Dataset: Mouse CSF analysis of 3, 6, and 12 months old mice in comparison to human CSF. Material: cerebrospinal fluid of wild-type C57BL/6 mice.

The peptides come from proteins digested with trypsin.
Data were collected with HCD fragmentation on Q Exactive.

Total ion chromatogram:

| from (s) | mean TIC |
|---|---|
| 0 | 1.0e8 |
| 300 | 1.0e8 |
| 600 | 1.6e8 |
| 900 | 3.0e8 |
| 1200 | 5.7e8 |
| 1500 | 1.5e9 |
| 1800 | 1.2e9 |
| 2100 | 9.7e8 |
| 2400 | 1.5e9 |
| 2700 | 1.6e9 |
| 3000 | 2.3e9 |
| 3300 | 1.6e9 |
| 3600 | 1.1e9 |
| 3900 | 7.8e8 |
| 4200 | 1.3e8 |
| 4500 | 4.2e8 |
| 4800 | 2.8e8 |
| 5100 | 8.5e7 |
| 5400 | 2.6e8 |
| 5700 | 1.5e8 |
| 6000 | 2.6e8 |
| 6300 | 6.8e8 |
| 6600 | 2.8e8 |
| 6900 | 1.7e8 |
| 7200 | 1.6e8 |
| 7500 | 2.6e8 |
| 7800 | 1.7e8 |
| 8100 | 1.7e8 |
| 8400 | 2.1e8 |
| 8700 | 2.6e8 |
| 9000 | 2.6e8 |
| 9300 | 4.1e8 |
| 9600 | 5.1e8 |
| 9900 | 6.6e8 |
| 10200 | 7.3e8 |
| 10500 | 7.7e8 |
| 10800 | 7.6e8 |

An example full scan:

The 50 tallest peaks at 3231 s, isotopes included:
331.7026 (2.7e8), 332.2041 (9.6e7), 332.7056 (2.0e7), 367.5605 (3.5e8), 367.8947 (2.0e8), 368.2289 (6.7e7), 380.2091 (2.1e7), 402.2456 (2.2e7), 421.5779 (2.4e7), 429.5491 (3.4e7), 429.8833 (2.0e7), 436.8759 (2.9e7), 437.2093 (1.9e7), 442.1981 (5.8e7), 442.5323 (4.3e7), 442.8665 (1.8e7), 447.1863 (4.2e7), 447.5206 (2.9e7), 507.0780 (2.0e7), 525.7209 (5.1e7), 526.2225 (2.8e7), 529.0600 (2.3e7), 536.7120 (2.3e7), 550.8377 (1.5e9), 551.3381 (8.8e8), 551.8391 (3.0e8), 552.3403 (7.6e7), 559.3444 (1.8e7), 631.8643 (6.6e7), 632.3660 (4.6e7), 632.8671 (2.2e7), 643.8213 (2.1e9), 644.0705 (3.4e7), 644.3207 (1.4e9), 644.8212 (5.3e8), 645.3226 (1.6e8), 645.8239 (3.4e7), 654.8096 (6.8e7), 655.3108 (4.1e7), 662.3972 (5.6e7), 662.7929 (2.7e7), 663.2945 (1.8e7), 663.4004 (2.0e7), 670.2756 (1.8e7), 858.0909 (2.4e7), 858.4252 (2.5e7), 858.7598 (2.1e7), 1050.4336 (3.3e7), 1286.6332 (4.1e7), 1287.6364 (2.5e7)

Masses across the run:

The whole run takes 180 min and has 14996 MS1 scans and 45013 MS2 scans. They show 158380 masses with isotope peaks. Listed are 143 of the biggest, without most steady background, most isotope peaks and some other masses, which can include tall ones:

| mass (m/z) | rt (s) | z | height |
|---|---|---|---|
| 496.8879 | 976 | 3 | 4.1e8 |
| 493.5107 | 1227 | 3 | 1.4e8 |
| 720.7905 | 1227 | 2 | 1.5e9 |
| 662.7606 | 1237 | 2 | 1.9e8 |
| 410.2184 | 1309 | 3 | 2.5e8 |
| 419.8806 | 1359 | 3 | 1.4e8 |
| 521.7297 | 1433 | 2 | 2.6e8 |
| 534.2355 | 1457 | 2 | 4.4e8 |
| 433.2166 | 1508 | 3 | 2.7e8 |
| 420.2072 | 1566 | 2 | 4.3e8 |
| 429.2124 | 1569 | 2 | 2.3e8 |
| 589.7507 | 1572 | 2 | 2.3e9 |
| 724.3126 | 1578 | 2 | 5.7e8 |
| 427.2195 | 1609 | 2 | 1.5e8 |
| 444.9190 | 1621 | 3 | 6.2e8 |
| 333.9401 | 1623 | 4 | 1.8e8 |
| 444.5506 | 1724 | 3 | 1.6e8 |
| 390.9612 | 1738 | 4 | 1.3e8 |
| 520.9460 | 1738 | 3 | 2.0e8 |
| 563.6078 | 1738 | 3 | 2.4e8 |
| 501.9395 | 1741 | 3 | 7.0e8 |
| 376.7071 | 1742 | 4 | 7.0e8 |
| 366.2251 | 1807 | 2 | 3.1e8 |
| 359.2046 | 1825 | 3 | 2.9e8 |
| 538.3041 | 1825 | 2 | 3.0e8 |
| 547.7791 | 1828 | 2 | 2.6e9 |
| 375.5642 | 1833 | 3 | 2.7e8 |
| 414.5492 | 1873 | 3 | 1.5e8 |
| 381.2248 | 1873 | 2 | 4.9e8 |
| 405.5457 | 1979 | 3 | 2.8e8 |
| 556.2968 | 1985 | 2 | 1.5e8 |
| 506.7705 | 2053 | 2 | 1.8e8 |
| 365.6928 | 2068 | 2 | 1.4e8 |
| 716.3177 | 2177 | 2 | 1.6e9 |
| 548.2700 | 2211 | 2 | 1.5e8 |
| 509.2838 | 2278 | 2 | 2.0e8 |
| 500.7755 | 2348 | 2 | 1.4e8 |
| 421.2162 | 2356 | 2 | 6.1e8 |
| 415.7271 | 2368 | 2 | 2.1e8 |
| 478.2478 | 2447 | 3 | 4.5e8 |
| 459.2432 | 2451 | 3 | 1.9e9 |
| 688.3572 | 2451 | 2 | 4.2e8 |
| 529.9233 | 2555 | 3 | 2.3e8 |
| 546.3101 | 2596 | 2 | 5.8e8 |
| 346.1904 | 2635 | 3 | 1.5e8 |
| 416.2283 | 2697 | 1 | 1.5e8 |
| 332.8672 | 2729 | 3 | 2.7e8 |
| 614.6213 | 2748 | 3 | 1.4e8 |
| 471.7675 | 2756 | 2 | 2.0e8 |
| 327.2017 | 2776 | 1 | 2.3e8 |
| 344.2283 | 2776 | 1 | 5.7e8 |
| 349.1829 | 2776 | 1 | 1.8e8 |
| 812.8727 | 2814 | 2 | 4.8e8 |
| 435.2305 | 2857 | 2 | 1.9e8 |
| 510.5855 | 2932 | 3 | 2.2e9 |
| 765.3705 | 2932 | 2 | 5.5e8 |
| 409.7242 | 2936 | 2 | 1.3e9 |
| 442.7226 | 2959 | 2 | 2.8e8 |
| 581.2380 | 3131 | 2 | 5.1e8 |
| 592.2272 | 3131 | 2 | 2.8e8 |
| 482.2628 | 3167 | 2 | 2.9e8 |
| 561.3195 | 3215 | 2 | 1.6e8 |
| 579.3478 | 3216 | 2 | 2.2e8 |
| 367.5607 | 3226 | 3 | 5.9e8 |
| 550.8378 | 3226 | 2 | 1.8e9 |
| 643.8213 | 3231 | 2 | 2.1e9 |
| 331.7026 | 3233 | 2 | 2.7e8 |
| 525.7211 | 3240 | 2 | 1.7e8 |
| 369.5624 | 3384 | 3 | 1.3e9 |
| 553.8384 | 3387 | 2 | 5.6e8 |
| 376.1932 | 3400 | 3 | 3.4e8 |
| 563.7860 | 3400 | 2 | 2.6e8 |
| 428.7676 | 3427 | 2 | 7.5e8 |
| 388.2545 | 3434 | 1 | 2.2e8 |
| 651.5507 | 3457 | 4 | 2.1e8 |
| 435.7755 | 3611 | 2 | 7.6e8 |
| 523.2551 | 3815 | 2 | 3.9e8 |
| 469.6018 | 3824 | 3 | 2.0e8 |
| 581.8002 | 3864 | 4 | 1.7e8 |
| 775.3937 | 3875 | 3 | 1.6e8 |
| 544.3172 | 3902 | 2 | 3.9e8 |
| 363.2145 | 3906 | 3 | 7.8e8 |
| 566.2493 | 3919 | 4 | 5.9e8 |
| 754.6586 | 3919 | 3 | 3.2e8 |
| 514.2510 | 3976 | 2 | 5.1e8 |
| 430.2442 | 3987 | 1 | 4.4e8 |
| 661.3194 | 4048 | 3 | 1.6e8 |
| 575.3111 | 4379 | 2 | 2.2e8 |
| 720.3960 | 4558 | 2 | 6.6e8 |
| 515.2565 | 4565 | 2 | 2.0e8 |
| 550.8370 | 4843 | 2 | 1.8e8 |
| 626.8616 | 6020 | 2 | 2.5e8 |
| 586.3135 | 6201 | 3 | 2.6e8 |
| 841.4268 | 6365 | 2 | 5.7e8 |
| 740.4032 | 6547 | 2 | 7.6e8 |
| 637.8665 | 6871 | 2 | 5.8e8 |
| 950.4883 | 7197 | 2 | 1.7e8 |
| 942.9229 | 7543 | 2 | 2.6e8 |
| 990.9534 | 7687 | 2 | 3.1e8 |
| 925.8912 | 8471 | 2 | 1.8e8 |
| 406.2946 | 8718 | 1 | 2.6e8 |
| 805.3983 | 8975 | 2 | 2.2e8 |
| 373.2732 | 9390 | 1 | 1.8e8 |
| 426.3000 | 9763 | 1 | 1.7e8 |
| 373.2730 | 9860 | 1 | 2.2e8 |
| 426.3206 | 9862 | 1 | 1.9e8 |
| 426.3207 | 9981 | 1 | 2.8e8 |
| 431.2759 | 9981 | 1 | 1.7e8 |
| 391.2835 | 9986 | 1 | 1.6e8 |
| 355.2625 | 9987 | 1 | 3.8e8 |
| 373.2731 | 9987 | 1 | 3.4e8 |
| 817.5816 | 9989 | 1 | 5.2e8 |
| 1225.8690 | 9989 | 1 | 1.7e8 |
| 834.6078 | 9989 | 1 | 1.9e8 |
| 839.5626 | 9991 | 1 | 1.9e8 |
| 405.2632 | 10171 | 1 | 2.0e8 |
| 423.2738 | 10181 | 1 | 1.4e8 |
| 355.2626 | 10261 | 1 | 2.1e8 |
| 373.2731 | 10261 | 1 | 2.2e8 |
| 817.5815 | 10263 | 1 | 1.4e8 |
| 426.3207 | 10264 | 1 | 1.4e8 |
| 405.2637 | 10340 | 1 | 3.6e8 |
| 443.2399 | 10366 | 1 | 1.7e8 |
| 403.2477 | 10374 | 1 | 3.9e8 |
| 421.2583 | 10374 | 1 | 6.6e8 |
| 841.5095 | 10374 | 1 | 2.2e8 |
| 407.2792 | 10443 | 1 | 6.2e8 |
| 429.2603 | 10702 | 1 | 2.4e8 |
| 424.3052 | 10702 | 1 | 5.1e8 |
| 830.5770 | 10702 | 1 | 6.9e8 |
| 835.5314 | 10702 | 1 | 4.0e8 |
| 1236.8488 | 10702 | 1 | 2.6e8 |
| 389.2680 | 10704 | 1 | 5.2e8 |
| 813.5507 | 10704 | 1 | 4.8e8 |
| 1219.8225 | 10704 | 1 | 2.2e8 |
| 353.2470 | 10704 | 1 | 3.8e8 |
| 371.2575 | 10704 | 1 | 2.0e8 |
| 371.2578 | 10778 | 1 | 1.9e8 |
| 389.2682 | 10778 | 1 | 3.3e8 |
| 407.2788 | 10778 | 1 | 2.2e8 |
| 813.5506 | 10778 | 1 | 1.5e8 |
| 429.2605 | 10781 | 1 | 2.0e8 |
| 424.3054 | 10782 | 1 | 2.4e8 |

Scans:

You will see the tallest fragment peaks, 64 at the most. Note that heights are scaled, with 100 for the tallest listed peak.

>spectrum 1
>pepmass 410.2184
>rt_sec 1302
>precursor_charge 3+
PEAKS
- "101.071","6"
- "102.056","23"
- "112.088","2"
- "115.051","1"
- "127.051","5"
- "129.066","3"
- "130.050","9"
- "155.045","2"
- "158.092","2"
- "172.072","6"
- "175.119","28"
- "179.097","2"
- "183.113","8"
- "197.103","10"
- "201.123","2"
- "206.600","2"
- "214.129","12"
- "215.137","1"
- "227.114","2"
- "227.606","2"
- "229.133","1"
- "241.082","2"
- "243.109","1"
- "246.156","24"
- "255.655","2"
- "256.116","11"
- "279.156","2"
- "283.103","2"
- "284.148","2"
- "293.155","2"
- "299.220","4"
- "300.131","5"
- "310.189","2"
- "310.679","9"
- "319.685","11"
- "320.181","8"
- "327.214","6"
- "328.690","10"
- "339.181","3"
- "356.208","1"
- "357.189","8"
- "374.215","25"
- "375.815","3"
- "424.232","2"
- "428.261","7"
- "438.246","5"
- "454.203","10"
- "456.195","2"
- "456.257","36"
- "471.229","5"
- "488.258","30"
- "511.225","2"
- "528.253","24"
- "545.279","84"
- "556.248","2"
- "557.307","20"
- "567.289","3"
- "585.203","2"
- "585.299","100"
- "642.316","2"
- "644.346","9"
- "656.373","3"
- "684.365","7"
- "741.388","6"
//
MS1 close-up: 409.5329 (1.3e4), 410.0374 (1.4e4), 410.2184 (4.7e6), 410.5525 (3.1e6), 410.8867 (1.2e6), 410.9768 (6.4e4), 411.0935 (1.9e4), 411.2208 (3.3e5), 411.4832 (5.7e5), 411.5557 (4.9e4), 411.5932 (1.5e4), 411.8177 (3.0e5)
Fragment ions:
- 175.119: y1
- 246.156: y2
- 374.215: y3
- 488.258: y4
- 545.279: y5
- 644.346: y6
- 214.129: b2
- 327.214: b3
- 456.257: b4
- 585.299: b5
- 293.155: b5^2
- 684.365: b6
- 741.388: b7
- 158.092: y1-NH3
- 229.133: y2-NH3
- 357.189: y3-NH3
- 179.097: y3-NH3^2
- 471.229: y4-NH3
- 528.253: y5-NH3
- 197.103: b2-NH3
- 310.189: b3-NH3
- 438.246: b4-H2O
- 567.289: b5-H2O
- 284.148: b5-H2O^2
- 299.220: a3
- 428.261: a4
- 557.307: a5
- 656.373: a6
- 172.072: internal-GN
- 243.109: internal-NQ
- 300.131: internal-GNQ
- 101.071: immonium Q
- 102.056: immonium E
- 112.088: immonium R-NH3
Proposed sequence: GRLEEVGNQAR [almost certain]
Protein: Apolipoprotein E (Apoe, P08226)

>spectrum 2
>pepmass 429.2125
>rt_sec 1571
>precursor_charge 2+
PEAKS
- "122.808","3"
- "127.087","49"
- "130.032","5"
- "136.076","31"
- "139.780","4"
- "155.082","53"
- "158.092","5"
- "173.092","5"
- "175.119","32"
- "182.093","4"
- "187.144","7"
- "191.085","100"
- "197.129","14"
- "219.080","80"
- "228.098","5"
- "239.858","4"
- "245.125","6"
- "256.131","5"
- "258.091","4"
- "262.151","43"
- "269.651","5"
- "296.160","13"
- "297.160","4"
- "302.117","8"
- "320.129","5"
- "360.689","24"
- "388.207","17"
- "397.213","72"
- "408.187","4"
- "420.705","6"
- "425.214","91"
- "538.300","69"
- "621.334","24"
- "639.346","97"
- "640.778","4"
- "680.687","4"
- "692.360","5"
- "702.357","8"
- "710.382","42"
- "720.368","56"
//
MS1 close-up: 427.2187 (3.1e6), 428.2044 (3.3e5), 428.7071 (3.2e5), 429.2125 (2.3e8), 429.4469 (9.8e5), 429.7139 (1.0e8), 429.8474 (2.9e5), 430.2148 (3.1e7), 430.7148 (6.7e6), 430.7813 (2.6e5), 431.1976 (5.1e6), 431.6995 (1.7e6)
Fragment ions:
- 175.119: y1
- 262.151: y2
- 425.214: y3
- 538.300: y4
- 269.651: y4^2
- 639.346: y5
- 710.382: y6
- 219.080: b2
- 320.129: b3
- 158.092: y1-NH3
- 245.125: y2-NH3
- 408.187: y3-NH3
- 621.334: y5-H2O
- 155.082: b2-CH4SO
- 256.131: b3-CH4SO
- 302.117: b3-H2O
- 191.085: a2
- 397.213: parent-CH4SO^2
- 173.092: internal-AT
- 136.076: immonium Y
Proposed sequence: M[Oxidation]ATLYSR [almost certain]
Protein: Prostaglandin-H2 D-isomerase (PTGDS, P41222, Homo sapiens)

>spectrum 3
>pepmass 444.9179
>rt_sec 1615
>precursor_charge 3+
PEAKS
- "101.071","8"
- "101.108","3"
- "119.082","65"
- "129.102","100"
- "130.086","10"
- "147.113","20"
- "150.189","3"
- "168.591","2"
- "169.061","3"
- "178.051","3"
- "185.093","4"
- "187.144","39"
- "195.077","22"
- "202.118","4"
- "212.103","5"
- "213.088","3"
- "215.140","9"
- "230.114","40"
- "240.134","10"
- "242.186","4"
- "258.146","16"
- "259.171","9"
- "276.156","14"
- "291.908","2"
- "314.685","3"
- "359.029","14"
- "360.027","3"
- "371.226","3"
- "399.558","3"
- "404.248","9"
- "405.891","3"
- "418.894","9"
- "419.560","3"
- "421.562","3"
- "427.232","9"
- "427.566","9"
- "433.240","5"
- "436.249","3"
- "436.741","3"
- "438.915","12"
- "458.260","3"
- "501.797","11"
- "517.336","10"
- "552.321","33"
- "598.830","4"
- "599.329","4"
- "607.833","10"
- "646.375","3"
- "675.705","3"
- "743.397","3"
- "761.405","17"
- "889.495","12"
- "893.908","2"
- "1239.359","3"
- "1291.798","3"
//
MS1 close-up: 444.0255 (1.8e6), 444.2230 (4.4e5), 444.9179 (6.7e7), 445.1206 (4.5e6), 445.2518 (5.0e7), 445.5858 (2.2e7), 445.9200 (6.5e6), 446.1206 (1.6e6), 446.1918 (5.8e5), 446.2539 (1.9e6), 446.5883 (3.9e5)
Fragment ions:
- 147.113: y1
- 276.156: y2
- 404.248: y3
- 517.336: y4
- 259.171: y4^2
- 646.375: y5
- 761.405: y6
- 889.495: y7
- 501.797: y8^2
- 552.321: y9^2
- 230.114: b2
- 129.102: y1-H2O
- 130.086: y1-NH3
- 258.146: y2-H2O
- 314.685: y5-H2O^2
- 743.397: y6-H2O
- 436.249: y7-H2O^2
- 436.741: y7-NH3^2
- 607.833: y10-NH3^2
- 212.103: b2-H2O
- 213.088: b2-NH3
- 202.118: a2
- 438.915: parent-H2O^3
- 187.144: internal-TL-CO
- 215.140: internal-TL
- 242.186: internal-LK
- 371.226: internal-ELK
- 458.260: internal-TLKD
- 101.071: immonium Q
- 101.108: immonium K
Proposed sequence: TQTLKDELKEK [almost certain]
Protein: Prostaglandin-H2 D-isomerase (Ptgds, O09114)

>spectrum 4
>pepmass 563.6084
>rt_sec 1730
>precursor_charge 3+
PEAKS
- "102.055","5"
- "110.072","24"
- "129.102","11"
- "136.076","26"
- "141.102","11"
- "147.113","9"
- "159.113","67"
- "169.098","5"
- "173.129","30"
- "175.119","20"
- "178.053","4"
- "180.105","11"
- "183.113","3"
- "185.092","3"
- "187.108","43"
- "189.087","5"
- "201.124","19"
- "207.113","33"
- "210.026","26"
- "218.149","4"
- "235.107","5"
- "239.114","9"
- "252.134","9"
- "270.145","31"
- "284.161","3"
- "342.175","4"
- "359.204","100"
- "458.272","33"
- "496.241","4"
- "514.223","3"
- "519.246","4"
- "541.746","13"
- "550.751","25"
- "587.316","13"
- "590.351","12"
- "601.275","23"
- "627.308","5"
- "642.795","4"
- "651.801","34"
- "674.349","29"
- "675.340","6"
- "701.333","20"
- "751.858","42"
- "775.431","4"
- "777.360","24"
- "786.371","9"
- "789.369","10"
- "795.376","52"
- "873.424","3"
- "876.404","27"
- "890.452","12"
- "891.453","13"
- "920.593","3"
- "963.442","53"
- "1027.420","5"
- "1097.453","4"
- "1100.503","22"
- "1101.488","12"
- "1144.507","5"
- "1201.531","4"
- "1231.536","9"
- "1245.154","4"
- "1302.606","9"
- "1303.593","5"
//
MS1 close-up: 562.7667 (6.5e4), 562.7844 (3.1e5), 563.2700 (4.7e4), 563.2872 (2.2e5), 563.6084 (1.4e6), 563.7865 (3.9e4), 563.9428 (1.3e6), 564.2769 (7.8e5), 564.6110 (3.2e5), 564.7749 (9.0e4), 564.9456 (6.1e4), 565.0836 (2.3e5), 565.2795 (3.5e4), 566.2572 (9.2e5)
Fragment ions:
- 175.119: y1
- 359.204: y3
- 180.105: y3^2
- 458.272: y4
- 587.316: y5
- 674.349: y6
- 789.369: y7
- 876.404: y8
- 963.442: y9
- 1100.503: y10
- 550.751: y10^2
- 1201.531: y11
- 601.275: y11^2
- 1302.606: y12
- 651.801: y12^2
- 701.333: y13^2
- 751.858: y14^2
- 795.376: y15^2
- 187.108: b2
- 1231.536: b12
- 342.175: y3-NH3
- 541.746: y10-H2O^2
- 642.795: y12-H2O^2
- 786.371: y15-H2O^2
- 169.098: b2-H2O
- 270.145: b3-H2O
- 159.113: a2
- 173.129: internal-TV-CO
- 183.113: internal-TV-H2O
- 185.092: internal-PS
- 189.087: internal-ST
- 201.124: internal-TV
- 239.114: internal-TH
- 284.161: internal-VPS
- 102.055: immonium E
- 110.072: immonium H
Proposed sequence: VSTVTTHSSDSEVPSR [almost certain]
Protein: Clusterin (Clu, Q06890)

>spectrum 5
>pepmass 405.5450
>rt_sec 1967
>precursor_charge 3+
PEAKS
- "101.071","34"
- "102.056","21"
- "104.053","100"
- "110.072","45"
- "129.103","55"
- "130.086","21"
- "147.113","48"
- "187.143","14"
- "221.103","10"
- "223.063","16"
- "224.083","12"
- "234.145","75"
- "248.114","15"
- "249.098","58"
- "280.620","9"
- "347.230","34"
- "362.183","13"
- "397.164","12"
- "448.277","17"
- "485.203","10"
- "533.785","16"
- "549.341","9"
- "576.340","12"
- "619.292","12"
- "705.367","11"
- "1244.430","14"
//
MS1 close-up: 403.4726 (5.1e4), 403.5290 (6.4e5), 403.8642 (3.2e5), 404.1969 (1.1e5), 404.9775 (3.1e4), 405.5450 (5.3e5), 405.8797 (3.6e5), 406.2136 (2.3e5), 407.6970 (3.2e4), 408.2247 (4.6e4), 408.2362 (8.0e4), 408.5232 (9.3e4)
Fragment ions:
- 147.113: y1
- 234.145: y2
- 347.230: y3
- 448.277: y4
- 576.340: y5
- 705.367: y6
- 397.164: b3
- 129.103: y1-H2O
- 130.086: y1-NH3
- 533.785: y9-NH3^2
- 101.071: immonium Q
- 102.056: immonium E
- 104.053: immonium M
- 110.072: immonium H
Proposed sequence: MQHLEQTLSK [almost certain]
Protein: Alpha-1-antitrypsin 1-1 (Serpina1a, P07758) (or a close relative)

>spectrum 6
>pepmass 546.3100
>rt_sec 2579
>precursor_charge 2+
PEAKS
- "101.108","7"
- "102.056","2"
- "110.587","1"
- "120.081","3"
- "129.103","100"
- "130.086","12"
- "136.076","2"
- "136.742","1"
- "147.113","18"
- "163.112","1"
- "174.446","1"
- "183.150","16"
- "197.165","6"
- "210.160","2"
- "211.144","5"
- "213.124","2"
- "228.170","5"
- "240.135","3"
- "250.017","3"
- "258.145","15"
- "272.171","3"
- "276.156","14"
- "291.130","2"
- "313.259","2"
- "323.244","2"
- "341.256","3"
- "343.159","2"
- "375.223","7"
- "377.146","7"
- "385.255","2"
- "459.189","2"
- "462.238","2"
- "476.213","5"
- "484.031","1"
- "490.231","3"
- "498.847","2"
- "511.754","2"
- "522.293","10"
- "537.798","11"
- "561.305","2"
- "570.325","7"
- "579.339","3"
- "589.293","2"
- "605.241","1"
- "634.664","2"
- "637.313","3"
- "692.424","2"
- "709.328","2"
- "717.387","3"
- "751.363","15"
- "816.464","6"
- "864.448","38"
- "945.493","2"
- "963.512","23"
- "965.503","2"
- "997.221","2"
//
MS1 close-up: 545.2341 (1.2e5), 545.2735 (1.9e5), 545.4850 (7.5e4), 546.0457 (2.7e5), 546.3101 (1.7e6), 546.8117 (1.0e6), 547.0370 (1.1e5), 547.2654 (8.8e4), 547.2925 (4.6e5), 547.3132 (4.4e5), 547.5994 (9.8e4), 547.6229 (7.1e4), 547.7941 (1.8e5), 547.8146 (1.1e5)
Fragment ions:
- 147.113: y1
- 276.156: y2
- 375.223: y3
- 522.293: y4
- 637.313: y5
- 751.363: y6
- 864.448: y7
- 963.512: y8
- 228.170: b2
- 341.256: b3
- 570.325: b5
- 717.387: b6
- 816.464: b7
- 945.493: b8
- 129.103: y1-H2O
- 130.086: y1-NH3
- 258.145: y2-H2O
- 210.160: b2-H2O
- 211.144: b2-NH3
- 323.244: b3-H2O
- 101.108: a1
- 313.259: a3
- 537.798: parent-NH3^2
- 343.159: internal-IND
- 377.146: internal-NDF
- 476.213: internal-NDFV
- 490.231: internal-INDF
- 102.056: immonium E
- 120.081: immonium F
Proposed sequence: KVINDFVEK [almost certain]
Protein: Alpha-1-antitrypsin 1-4 (Serpina1d, Q00897) (or a close relative)

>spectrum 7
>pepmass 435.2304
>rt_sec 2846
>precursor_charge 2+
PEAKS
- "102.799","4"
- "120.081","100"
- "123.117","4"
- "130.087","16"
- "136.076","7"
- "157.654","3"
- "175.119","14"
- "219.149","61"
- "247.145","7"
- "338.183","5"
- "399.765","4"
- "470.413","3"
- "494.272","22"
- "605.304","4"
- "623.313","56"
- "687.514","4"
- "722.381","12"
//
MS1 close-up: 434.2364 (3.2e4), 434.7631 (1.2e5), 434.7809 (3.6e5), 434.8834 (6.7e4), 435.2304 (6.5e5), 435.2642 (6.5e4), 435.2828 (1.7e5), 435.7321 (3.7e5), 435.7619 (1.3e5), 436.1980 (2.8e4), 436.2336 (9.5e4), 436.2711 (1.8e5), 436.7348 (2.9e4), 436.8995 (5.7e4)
Fragment ions:
- 175.119: y1
- 338.183: y2
- 494.272: y4
- 623.313: y5
- 722.381: y6
- 247.145: b2
- 605.304: y5-H2O
- 219.149: a2
- 120.081: immonium F
- 136.076: immonium Y
Proposed sequence: FVEGVYR [almost certain]
Protein: Transthyretin (Ttr, P07309)

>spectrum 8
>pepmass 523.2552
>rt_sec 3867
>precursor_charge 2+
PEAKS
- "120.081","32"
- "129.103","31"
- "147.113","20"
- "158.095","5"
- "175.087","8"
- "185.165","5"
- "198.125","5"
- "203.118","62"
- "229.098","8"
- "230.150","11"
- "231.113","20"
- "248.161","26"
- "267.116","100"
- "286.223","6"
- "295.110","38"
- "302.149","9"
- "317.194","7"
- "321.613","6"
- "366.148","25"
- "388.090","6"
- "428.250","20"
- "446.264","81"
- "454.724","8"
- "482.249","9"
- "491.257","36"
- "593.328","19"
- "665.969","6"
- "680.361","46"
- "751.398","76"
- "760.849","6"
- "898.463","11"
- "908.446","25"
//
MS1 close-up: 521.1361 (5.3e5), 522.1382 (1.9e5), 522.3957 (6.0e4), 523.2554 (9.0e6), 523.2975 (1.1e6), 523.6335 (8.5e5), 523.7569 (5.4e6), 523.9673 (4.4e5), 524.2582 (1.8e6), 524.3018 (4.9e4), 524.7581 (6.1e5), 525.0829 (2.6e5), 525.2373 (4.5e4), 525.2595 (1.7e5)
Fragment ions:
- 147.113: y1
- 248.161: y2
- 446.264: y4
- 593.328: y5
- 680.361: y6
- 751.398: y7
- 898.463: y8
- 295.110: b2
- 366.148: b3
- 129.103: y1-H2O
- 230.150: y2-H2O
- 428.250: y4-H2O
- 231.113: b2-CH4SO
- 302.149: b3-CH4SO
- 267.116: a2
- 491.257: parent-CH4SO^2
- 120.081: immonium F
Proposed sequence: M[Oxidation]FASFPTTK [almost certain]
Protein: Hemoglobin subunit alpha (Hba, P01942) (or a close relative)

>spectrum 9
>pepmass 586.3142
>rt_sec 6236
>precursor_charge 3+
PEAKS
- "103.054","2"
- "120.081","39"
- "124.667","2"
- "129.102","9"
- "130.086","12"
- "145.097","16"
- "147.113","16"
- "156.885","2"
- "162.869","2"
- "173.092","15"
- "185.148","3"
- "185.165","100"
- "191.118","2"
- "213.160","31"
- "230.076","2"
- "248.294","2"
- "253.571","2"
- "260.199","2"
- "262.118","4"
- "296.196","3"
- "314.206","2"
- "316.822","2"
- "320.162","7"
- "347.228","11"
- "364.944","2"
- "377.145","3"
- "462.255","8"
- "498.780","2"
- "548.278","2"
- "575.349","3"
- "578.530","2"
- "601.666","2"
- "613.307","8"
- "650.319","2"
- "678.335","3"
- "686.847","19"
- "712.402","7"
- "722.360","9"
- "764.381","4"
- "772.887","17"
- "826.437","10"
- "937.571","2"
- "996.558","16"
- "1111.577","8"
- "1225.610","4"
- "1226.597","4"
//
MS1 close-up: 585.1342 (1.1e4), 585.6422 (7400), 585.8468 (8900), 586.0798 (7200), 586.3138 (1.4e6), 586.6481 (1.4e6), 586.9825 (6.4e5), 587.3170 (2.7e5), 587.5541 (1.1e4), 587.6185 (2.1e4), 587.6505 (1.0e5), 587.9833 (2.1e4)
Fragment ions:
- 147.113: y1
- 260.199: y2
- 347.228: y3
- 462.255: y4
- 575.349: y5
- 712.402: y6
- 826.437: y7
- 996.558: y9
- 498.780: y9^2
- 1111.577: y10
- 1225.610: y11
- 613.307: y11^2
- 686.847: y12^2
- 722.360: y13^2
- 772.887: y14^2
- 213.160: b2
- 314.206: b3
- 129.102: y1-H2O
- 130.086: y1-NH3
- 678.335: y12-NH3^2
- 764.381: y14-NH3^2
- 296.196: b3-H2O
- 185.165: a2
- 145.097: internal-TA-CO
- 173.092: internal-TA
- 230.076: internal-ND
- 262.118: internal-FN
- 320.162: internal-TAF
- 377.145: internal-FND
- 120.081: immonium F
Proposed sequence: VITAFNDGLNHLDSLK [almost certain]
Protein: Beta-globin (Hbb-bs, A8DUK4)

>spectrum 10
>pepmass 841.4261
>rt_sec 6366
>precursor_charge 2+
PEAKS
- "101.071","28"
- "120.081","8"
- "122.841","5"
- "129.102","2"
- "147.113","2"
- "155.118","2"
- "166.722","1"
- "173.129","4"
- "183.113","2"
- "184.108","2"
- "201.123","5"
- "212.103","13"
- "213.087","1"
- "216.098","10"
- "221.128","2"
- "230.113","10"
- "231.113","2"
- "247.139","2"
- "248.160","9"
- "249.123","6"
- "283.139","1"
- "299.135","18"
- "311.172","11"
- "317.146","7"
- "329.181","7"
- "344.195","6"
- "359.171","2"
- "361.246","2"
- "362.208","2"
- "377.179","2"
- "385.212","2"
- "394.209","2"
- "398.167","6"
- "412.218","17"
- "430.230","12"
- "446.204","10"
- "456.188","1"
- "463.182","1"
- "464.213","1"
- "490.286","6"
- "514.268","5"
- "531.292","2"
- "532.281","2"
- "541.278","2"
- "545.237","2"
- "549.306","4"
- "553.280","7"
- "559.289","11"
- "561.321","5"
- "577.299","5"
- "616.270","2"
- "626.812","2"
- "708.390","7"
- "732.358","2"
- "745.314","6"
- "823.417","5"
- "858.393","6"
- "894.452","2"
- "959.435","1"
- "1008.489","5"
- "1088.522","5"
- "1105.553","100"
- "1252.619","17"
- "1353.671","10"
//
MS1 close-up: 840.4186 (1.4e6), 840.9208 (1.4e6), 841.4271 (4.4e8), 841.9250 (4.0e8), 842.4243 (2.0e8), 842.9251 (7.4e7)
Fragment ions:
- 147.113: y1
- 248.160: y2
- 361.246: y3
- 490.286: y4
- 561.321: y5
- 708.390: y6
- 823.417: y7
- 412.218: y7^2
- 894.452: y8
- 1008.489: y9
- 1105.553: y10
- 553.280: y10^2
- 1252.619: y11
- 626.812: y11^2
- 1353.671: y12
- 201.123: b2
- 329.181: b3
- 430.230: b4
- 577.299: b5
- 129.102: y1-H2O
- 1088.522: y10-NH3
- 732.358: y13-H2O^2
- 183.113: b2-H2O
- 311.172: b3-H2O
- 559.289: b5-H2O
- 173.129: a2
- 549.306: a5
- 184.108: internal-PN-CO
- 212.103: internal-PN
- 216.098: internal-SQ
- 221.128: internal-TF-CO
- 230.113: internal-QT
- 231.113: internal-TF-H2O
- 249.123: internal-TF
- 283.139: internal-PNA
- 299.135: internal-SQT-H2O
- 317.146: internal-SQT
- 359.171: internal-FPN
- 377.179: internal-QTF
- 398.167: internal-PNAD
- 463.182: internal-DFAE
- 464.213: internal-SQTF
- 545.237: internal-PNADF
- 616.270: internal-PNADFA
- 101.071: immonium Q
- 120.081: immonium F
Proposed sequence: LSQTFPNADFAEITK [almost certain]
Protein: Albumin (Alb, P07724)

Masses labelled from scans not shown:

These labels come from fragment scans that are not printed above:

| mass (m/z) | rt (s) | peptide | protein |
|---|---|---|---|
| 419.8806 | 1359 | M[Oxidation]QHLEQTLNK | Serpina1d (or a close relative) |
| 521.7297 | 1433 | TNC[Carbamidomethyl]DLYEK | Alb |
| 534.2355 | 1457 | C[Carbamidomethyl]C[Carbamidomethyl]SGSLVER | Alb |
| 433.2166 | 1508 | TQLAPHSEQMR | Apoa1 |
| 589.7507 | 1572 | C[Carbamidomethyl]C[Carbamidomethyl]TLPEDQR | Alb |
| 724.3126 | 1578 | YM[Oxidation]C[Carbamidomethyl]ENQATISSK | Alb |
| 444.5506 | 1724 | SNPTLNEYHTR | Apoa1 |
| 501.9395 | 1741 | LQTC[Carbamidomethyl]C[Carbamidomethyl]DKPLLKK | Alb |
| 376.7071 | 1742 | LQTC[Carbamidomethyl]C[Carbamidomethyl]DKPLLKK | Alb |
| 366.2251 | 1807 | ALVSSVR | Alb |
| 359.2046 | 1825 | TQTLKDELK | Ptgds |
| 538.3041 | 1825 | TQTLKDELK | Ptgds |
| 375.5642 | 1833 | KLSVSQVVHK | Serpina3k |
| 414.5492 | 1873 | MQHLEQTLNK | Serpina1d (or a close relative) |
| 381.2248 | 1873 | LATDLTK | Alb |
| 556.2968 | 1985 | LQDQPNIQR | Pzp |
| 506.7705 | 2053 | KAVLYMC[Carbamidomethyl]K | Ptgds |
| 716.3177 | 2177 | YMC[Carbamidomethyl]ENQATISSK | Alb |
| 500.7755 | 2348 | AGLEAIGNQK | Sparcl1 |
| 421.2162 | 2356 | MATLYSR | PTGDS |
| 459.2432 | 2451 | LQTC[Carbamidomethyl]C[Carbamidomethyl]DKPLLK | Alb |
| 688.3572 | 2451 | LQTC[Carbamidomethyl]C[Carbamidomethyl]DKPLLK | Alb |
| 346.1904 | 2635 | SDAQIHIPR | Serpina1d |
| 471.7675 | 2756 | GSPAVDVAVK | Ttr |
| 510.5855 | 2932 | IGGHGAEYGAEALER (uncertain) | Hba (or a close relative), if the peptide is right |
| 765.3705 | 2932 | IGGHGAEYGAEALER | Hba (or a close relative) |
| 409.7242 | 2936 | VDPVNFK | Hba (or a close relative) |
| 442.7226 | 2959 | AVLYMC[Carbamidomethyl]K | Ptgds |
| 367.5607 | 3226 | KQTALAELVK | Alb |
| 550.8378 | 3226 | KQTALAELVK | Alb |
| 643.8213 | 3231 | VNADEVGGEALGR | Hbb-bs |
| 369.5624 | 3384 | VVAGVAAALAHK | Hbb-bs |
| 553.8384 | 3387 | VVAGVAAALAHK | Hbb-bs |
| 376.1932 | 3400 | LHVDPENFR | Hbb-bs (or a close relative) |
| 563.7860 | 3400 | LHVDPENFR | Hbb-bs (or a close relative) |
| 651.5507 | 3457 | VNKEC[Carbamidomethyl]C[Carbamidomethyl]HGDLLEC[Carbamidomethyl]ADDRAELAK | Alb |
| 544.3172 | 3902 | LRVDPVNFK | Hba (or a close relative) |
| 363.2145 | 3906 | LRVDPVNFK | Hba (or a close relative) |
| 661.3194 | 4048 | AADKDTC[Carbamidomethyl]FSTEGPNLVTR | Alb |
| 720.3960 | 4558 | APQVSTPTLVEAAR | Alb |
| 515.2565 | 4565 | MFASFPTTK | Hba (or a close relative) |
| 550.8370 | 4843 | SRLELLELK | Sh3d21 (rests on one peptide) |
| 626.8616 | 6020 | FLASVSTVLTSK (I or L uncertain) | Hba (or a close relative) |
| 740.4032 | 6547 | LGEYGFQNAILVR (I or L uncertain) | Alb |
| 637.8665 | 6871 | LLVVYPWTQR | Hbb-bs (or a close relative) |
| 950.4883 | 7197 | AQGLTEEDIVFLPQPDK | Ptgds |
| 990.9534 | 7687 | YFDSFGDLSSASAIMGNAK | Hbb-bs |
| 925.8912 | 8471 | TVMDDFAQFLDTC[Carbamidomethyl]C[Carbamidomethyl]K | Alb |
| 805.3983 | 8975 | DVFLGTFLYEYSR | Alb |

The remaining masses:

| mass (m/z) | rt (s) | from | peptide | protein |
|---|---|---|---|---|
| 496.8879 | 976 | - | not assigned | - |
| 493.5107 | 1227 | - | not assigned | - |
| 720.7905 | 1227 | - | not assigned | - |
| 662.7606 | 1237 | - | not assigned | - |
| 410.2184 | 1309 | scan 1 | GRLEEVGNQAR | Apoe |
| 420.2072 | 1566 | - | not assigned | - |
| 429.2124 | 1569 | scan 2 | M[Oxidation]ATLYSR | PTGDS |
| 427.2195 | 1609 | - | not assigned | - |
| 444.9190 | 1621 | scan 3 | TQTLKDELKEK | Ptgds |
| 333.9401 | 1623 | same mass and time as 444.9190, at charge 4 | TQTLKDELKEK | Ptgds |
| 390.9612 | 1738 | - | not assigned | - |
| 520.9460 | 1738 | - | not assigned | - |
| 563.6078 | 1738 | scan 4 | VSTVTTHSSDSEVPSR | Clu |
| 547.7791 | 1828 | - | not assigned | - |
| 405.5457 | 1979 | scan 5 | MQHLEQTLSK | Serpina1a (or a close relative) |
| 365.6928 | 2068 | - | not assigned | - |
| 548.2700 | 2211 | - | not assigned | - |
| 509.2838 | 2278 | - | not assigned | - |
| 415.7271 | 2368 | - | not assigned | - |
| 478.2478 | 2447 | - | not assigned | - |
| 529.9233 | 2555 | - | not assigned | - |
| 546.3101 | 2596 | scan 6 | KVINDFVEK | Serpina1d (or a close relative) |
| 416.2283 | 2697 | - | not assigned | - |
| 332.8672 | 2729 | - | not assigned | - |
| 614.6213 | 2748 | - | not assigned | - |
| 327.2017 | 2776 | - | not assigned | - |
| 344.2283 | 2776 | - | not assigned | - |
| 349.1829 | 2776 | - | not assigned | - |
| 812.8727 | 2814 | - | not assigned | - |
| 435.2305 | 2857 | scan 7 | FVEGVYR | Ttr |
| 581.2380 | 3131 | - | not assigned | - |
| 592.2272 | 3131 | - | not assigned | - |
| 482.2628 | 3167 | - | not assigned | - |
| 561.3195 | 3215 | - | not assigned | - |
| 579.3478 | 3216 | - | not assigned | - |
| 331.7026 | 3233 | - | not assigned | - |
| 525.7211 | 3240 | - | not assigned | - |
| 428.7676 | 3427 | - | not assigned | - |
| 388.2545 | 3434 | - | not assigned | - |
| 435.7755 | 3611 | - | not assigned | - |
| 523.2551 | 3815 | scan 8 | M[Oxidation]FASFPTTK | Hba (or a close relative) |
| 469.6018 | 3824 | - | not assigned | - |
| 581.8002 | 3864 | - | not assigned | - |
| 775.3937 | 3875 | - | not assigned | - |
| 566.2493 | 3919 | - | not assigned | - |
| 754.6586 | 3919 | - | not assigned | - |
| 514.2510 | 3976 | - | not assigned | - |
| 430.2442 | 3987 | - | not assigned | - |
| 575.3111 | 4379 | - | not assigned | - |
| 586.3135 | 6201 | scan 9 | VITAFNDGLNHLDSLK | Hbb-bs |
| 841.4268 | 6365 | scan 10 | LSQTFPNADFAEITK | Alb |
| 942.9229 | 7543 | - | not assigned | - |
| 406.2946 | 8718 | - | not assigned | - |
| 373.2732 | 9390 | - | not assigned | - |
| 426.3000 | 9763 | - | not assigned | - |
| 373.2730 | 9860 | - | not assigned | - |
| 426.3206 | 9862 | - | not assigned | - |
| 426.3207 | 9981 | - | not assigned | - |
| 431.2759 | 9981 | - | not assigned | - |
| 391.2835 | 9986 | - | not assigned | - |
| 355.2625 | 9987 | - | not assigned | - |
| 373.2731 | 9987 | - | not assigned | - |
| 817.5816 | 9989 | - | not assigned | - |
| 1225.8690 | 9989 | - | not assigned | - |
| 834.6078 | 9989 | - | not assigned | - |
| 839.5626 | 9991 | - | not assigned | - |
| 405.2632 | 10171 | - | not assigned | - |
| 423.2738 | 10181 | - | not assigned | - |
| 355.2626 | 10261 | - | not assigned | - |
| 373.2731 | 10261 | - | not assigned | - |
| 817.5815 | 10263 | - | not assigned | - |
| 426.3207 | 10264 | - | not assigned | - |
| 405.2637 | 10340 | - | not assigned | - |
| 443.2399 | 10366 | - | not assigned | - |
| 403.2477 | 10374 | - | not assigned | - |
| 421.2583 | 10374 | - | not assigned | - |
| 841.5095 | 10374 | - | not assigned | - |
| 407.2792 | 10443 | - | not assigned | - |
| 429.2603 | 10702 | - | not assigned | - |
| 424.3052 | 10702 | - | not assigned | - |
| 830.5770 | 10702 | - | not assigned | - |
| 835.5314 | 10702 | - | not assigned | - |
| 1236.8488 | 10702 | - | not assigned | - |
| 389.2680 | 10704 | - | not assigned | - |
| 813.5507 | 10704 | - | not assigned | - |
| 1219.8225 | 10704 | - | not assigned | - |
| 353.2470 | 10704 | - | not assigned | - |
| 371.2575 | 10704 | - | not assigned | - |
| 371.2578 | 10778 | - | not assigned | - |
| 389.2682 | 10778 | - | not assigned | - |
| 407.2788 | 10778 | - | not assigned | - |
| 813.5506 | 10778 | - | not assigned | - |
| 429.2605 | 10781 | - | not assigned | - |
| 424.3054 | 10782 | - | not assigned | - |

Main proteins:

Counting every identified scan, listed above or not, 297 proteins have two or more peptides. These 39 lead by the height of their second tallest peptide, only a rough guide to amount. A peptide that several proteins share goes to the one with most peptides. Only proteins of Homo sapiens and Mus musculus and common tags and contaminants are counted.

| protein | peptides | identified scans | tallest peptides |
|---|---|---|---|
| Albumin (Alb, P07724) | 73 | 246 | 2.3e9 1.9e9 1.8e9 |
| Beta-globin (Hbb-bs, A8DUK4) | 24 | 83 | 2.1e9 1.3e9 1.3e9 |
| Hemoglobin subunit alpha (Hba, P01942) | 16 | 54 | 2.2e9 1.3e9 7.8e8 |
| Prostaglandin-H2 D-isomerase (Ptgds, O09114) | 10 | 25 | 6.2e8 3.0e8 2.8e8 |
| Apolipoprotein E (Apoe, P08226) | 19 | 31 | 2.5e8 2.1e8 1.3e8 |
| Transthyretin (Ttr, P07309) | 7 | 9 | 2.0e8 1.9e8 4.2e7 |
| Apolipoprotein A-I (Apoa1, Q00623) | 14 | 24 | 2.7e8 1.6e8 1.1e8 |
| Alpha-1-antitrypsin 1-4 (Serpina1d, Q00897) | 21 | 42 | 5.8e8 1.5e8 1.5e8 |
| Serine protease inhibitor A3K (Serpina3k, P07759) | 15 | 35 | 2.7e8 1.3e8 1.2e8 |
| Pregnancy zone protein (Pzp, Q61838) | 38 | 46 | 1.5e8 1.2e8 6.9e7 |
| Alpha-1-antitrypsin 1-1 (Serpina1a, P07758) (or a close relative) | 4 | 9 | 2.8e8 1.2e8 5.9e7 |
| Chromogranin-A (Chga, P26339) | 10 | 14 | 1.0e8 9.3e7 4.8e7 |
| Hemopexin (Hpx, Q91X72) | 14 | 19 | 1.0e8 9.2e7 5.0e7 |
| Secretogranin-1 (Chgb, P16014) | 35 | 53 | 8.5e7 8.5e7 7.2e7 |
| Albumin (ALB, P02768, Homo sapiens) | 9 | 12 | 1.2e8 7.7e7 6.4e7 |
| Trypsin (P00761, Sus scrofa), a common contaminant | 4 | 7 | 2.1e9 7.7e7 4.4e6 |
| SPARC-like protein 1 (Sparcl1, P70663) | 20 | 26 | 1.4e8 7.5e7 4.8e7 |
| Clusterin (Clu, Q06890) | 14 | 25 | 2.4e8 7.3e7 4.5e7 |
| Serotransferrin (Tf, Q921I1) | 23 | 32 | 8.2e7 6.7e7 2.4e7 |
| Cystatin-C (Cst3, P21460) | 7 | 22 | 2.7e8 6.4e7 4.3e7 |
| Alpha-1-antitrypsin 1-5 (Serpina1e, Q00898) | 8 | 15 | 6.8e7 5.2e7 4.9e7 |
| Complement C3 (C3, P01027) | 48 | 57 | 6.2e7 4.3e7 3.6e7 |
| Autotaxin (Enpp2, Q9R1E6) | 24 | 37 | 4.3e7 4.3e7 3.1e7 |
| Carboxylesterase 1C (Ces1c, P23953) | 7 | 9 | 5.1e7 4.3e7 1.3e7 |
| Gelsolin (Gsn, P13020) | 10 | 11 | 4.8e7 4.0e7 2.0e7 |
| Murinoglobulin-1 (Mug1, P28665) | 33 | 46 | 5.0e7 3.8e7 3.7e7 |
| Carbonic anhydrase 2 (Ca2, P00920) | 5 | 6 | 4.9e7 3.7e7 2.5e7 |
| Fibrinogen alpha chain (Fga, E9PV24) | 8 | 12 | 4.3e7 3.2e7 1.6e7 |
| Amyloid-beta precursor protein (App, P12023) | 22 | 29 | 3.7e7 3.1e7 2.6e7 |
| Apolipoprotein A-IV (Apoa4, P06728) | 10 | 13 | 3.5e7 2.9e7 2.4e7 |
| Insulin-like growth factor-binding protein 2 (Igfbp2, P47877) | 4 | 4 | 3.6e7 2.6e7 7.2e6 |
| Keratin, type I cytoskeletal 10 (KRT10, P13645, Homo sapiens), a common contaminant | 13 | 16 | 2.9e7 2.5e7 2.1e7 |
| Secretogranin-3 (Scg3, P47867) | 9 | 13 | 2.9e7 2.3e7 7.5e6 |
| Alpha-2-HS-glycoprotein (Ahsg, P29699) | 6 | 10 | 6.2e7 2.0e7 1.3e7 |
| Ganglioside GM2 activator (Gm2a, Q60648) | 3 | 3 | 2.8e7 2.0e7 4.7e5 |
| Complement factor H (Cfh, P06909) | 8 | 11 | 2.0e7 1.9e7 1.9e7 |
| ProSAAS (PCSK1N, Q9UHG2, Homo sapiens) | 4 | 4 | 5.4e7 1.8e7 3.5e6 |
| Antithrombin-III (Serpinc1, P32261) | 16 | 18 | 2.3e7 1.7e7 1.7e7 |
| Plasminogen (Plg, P20918) | 14 | 16 | 2.7e7 1.7e7 1.3e7 |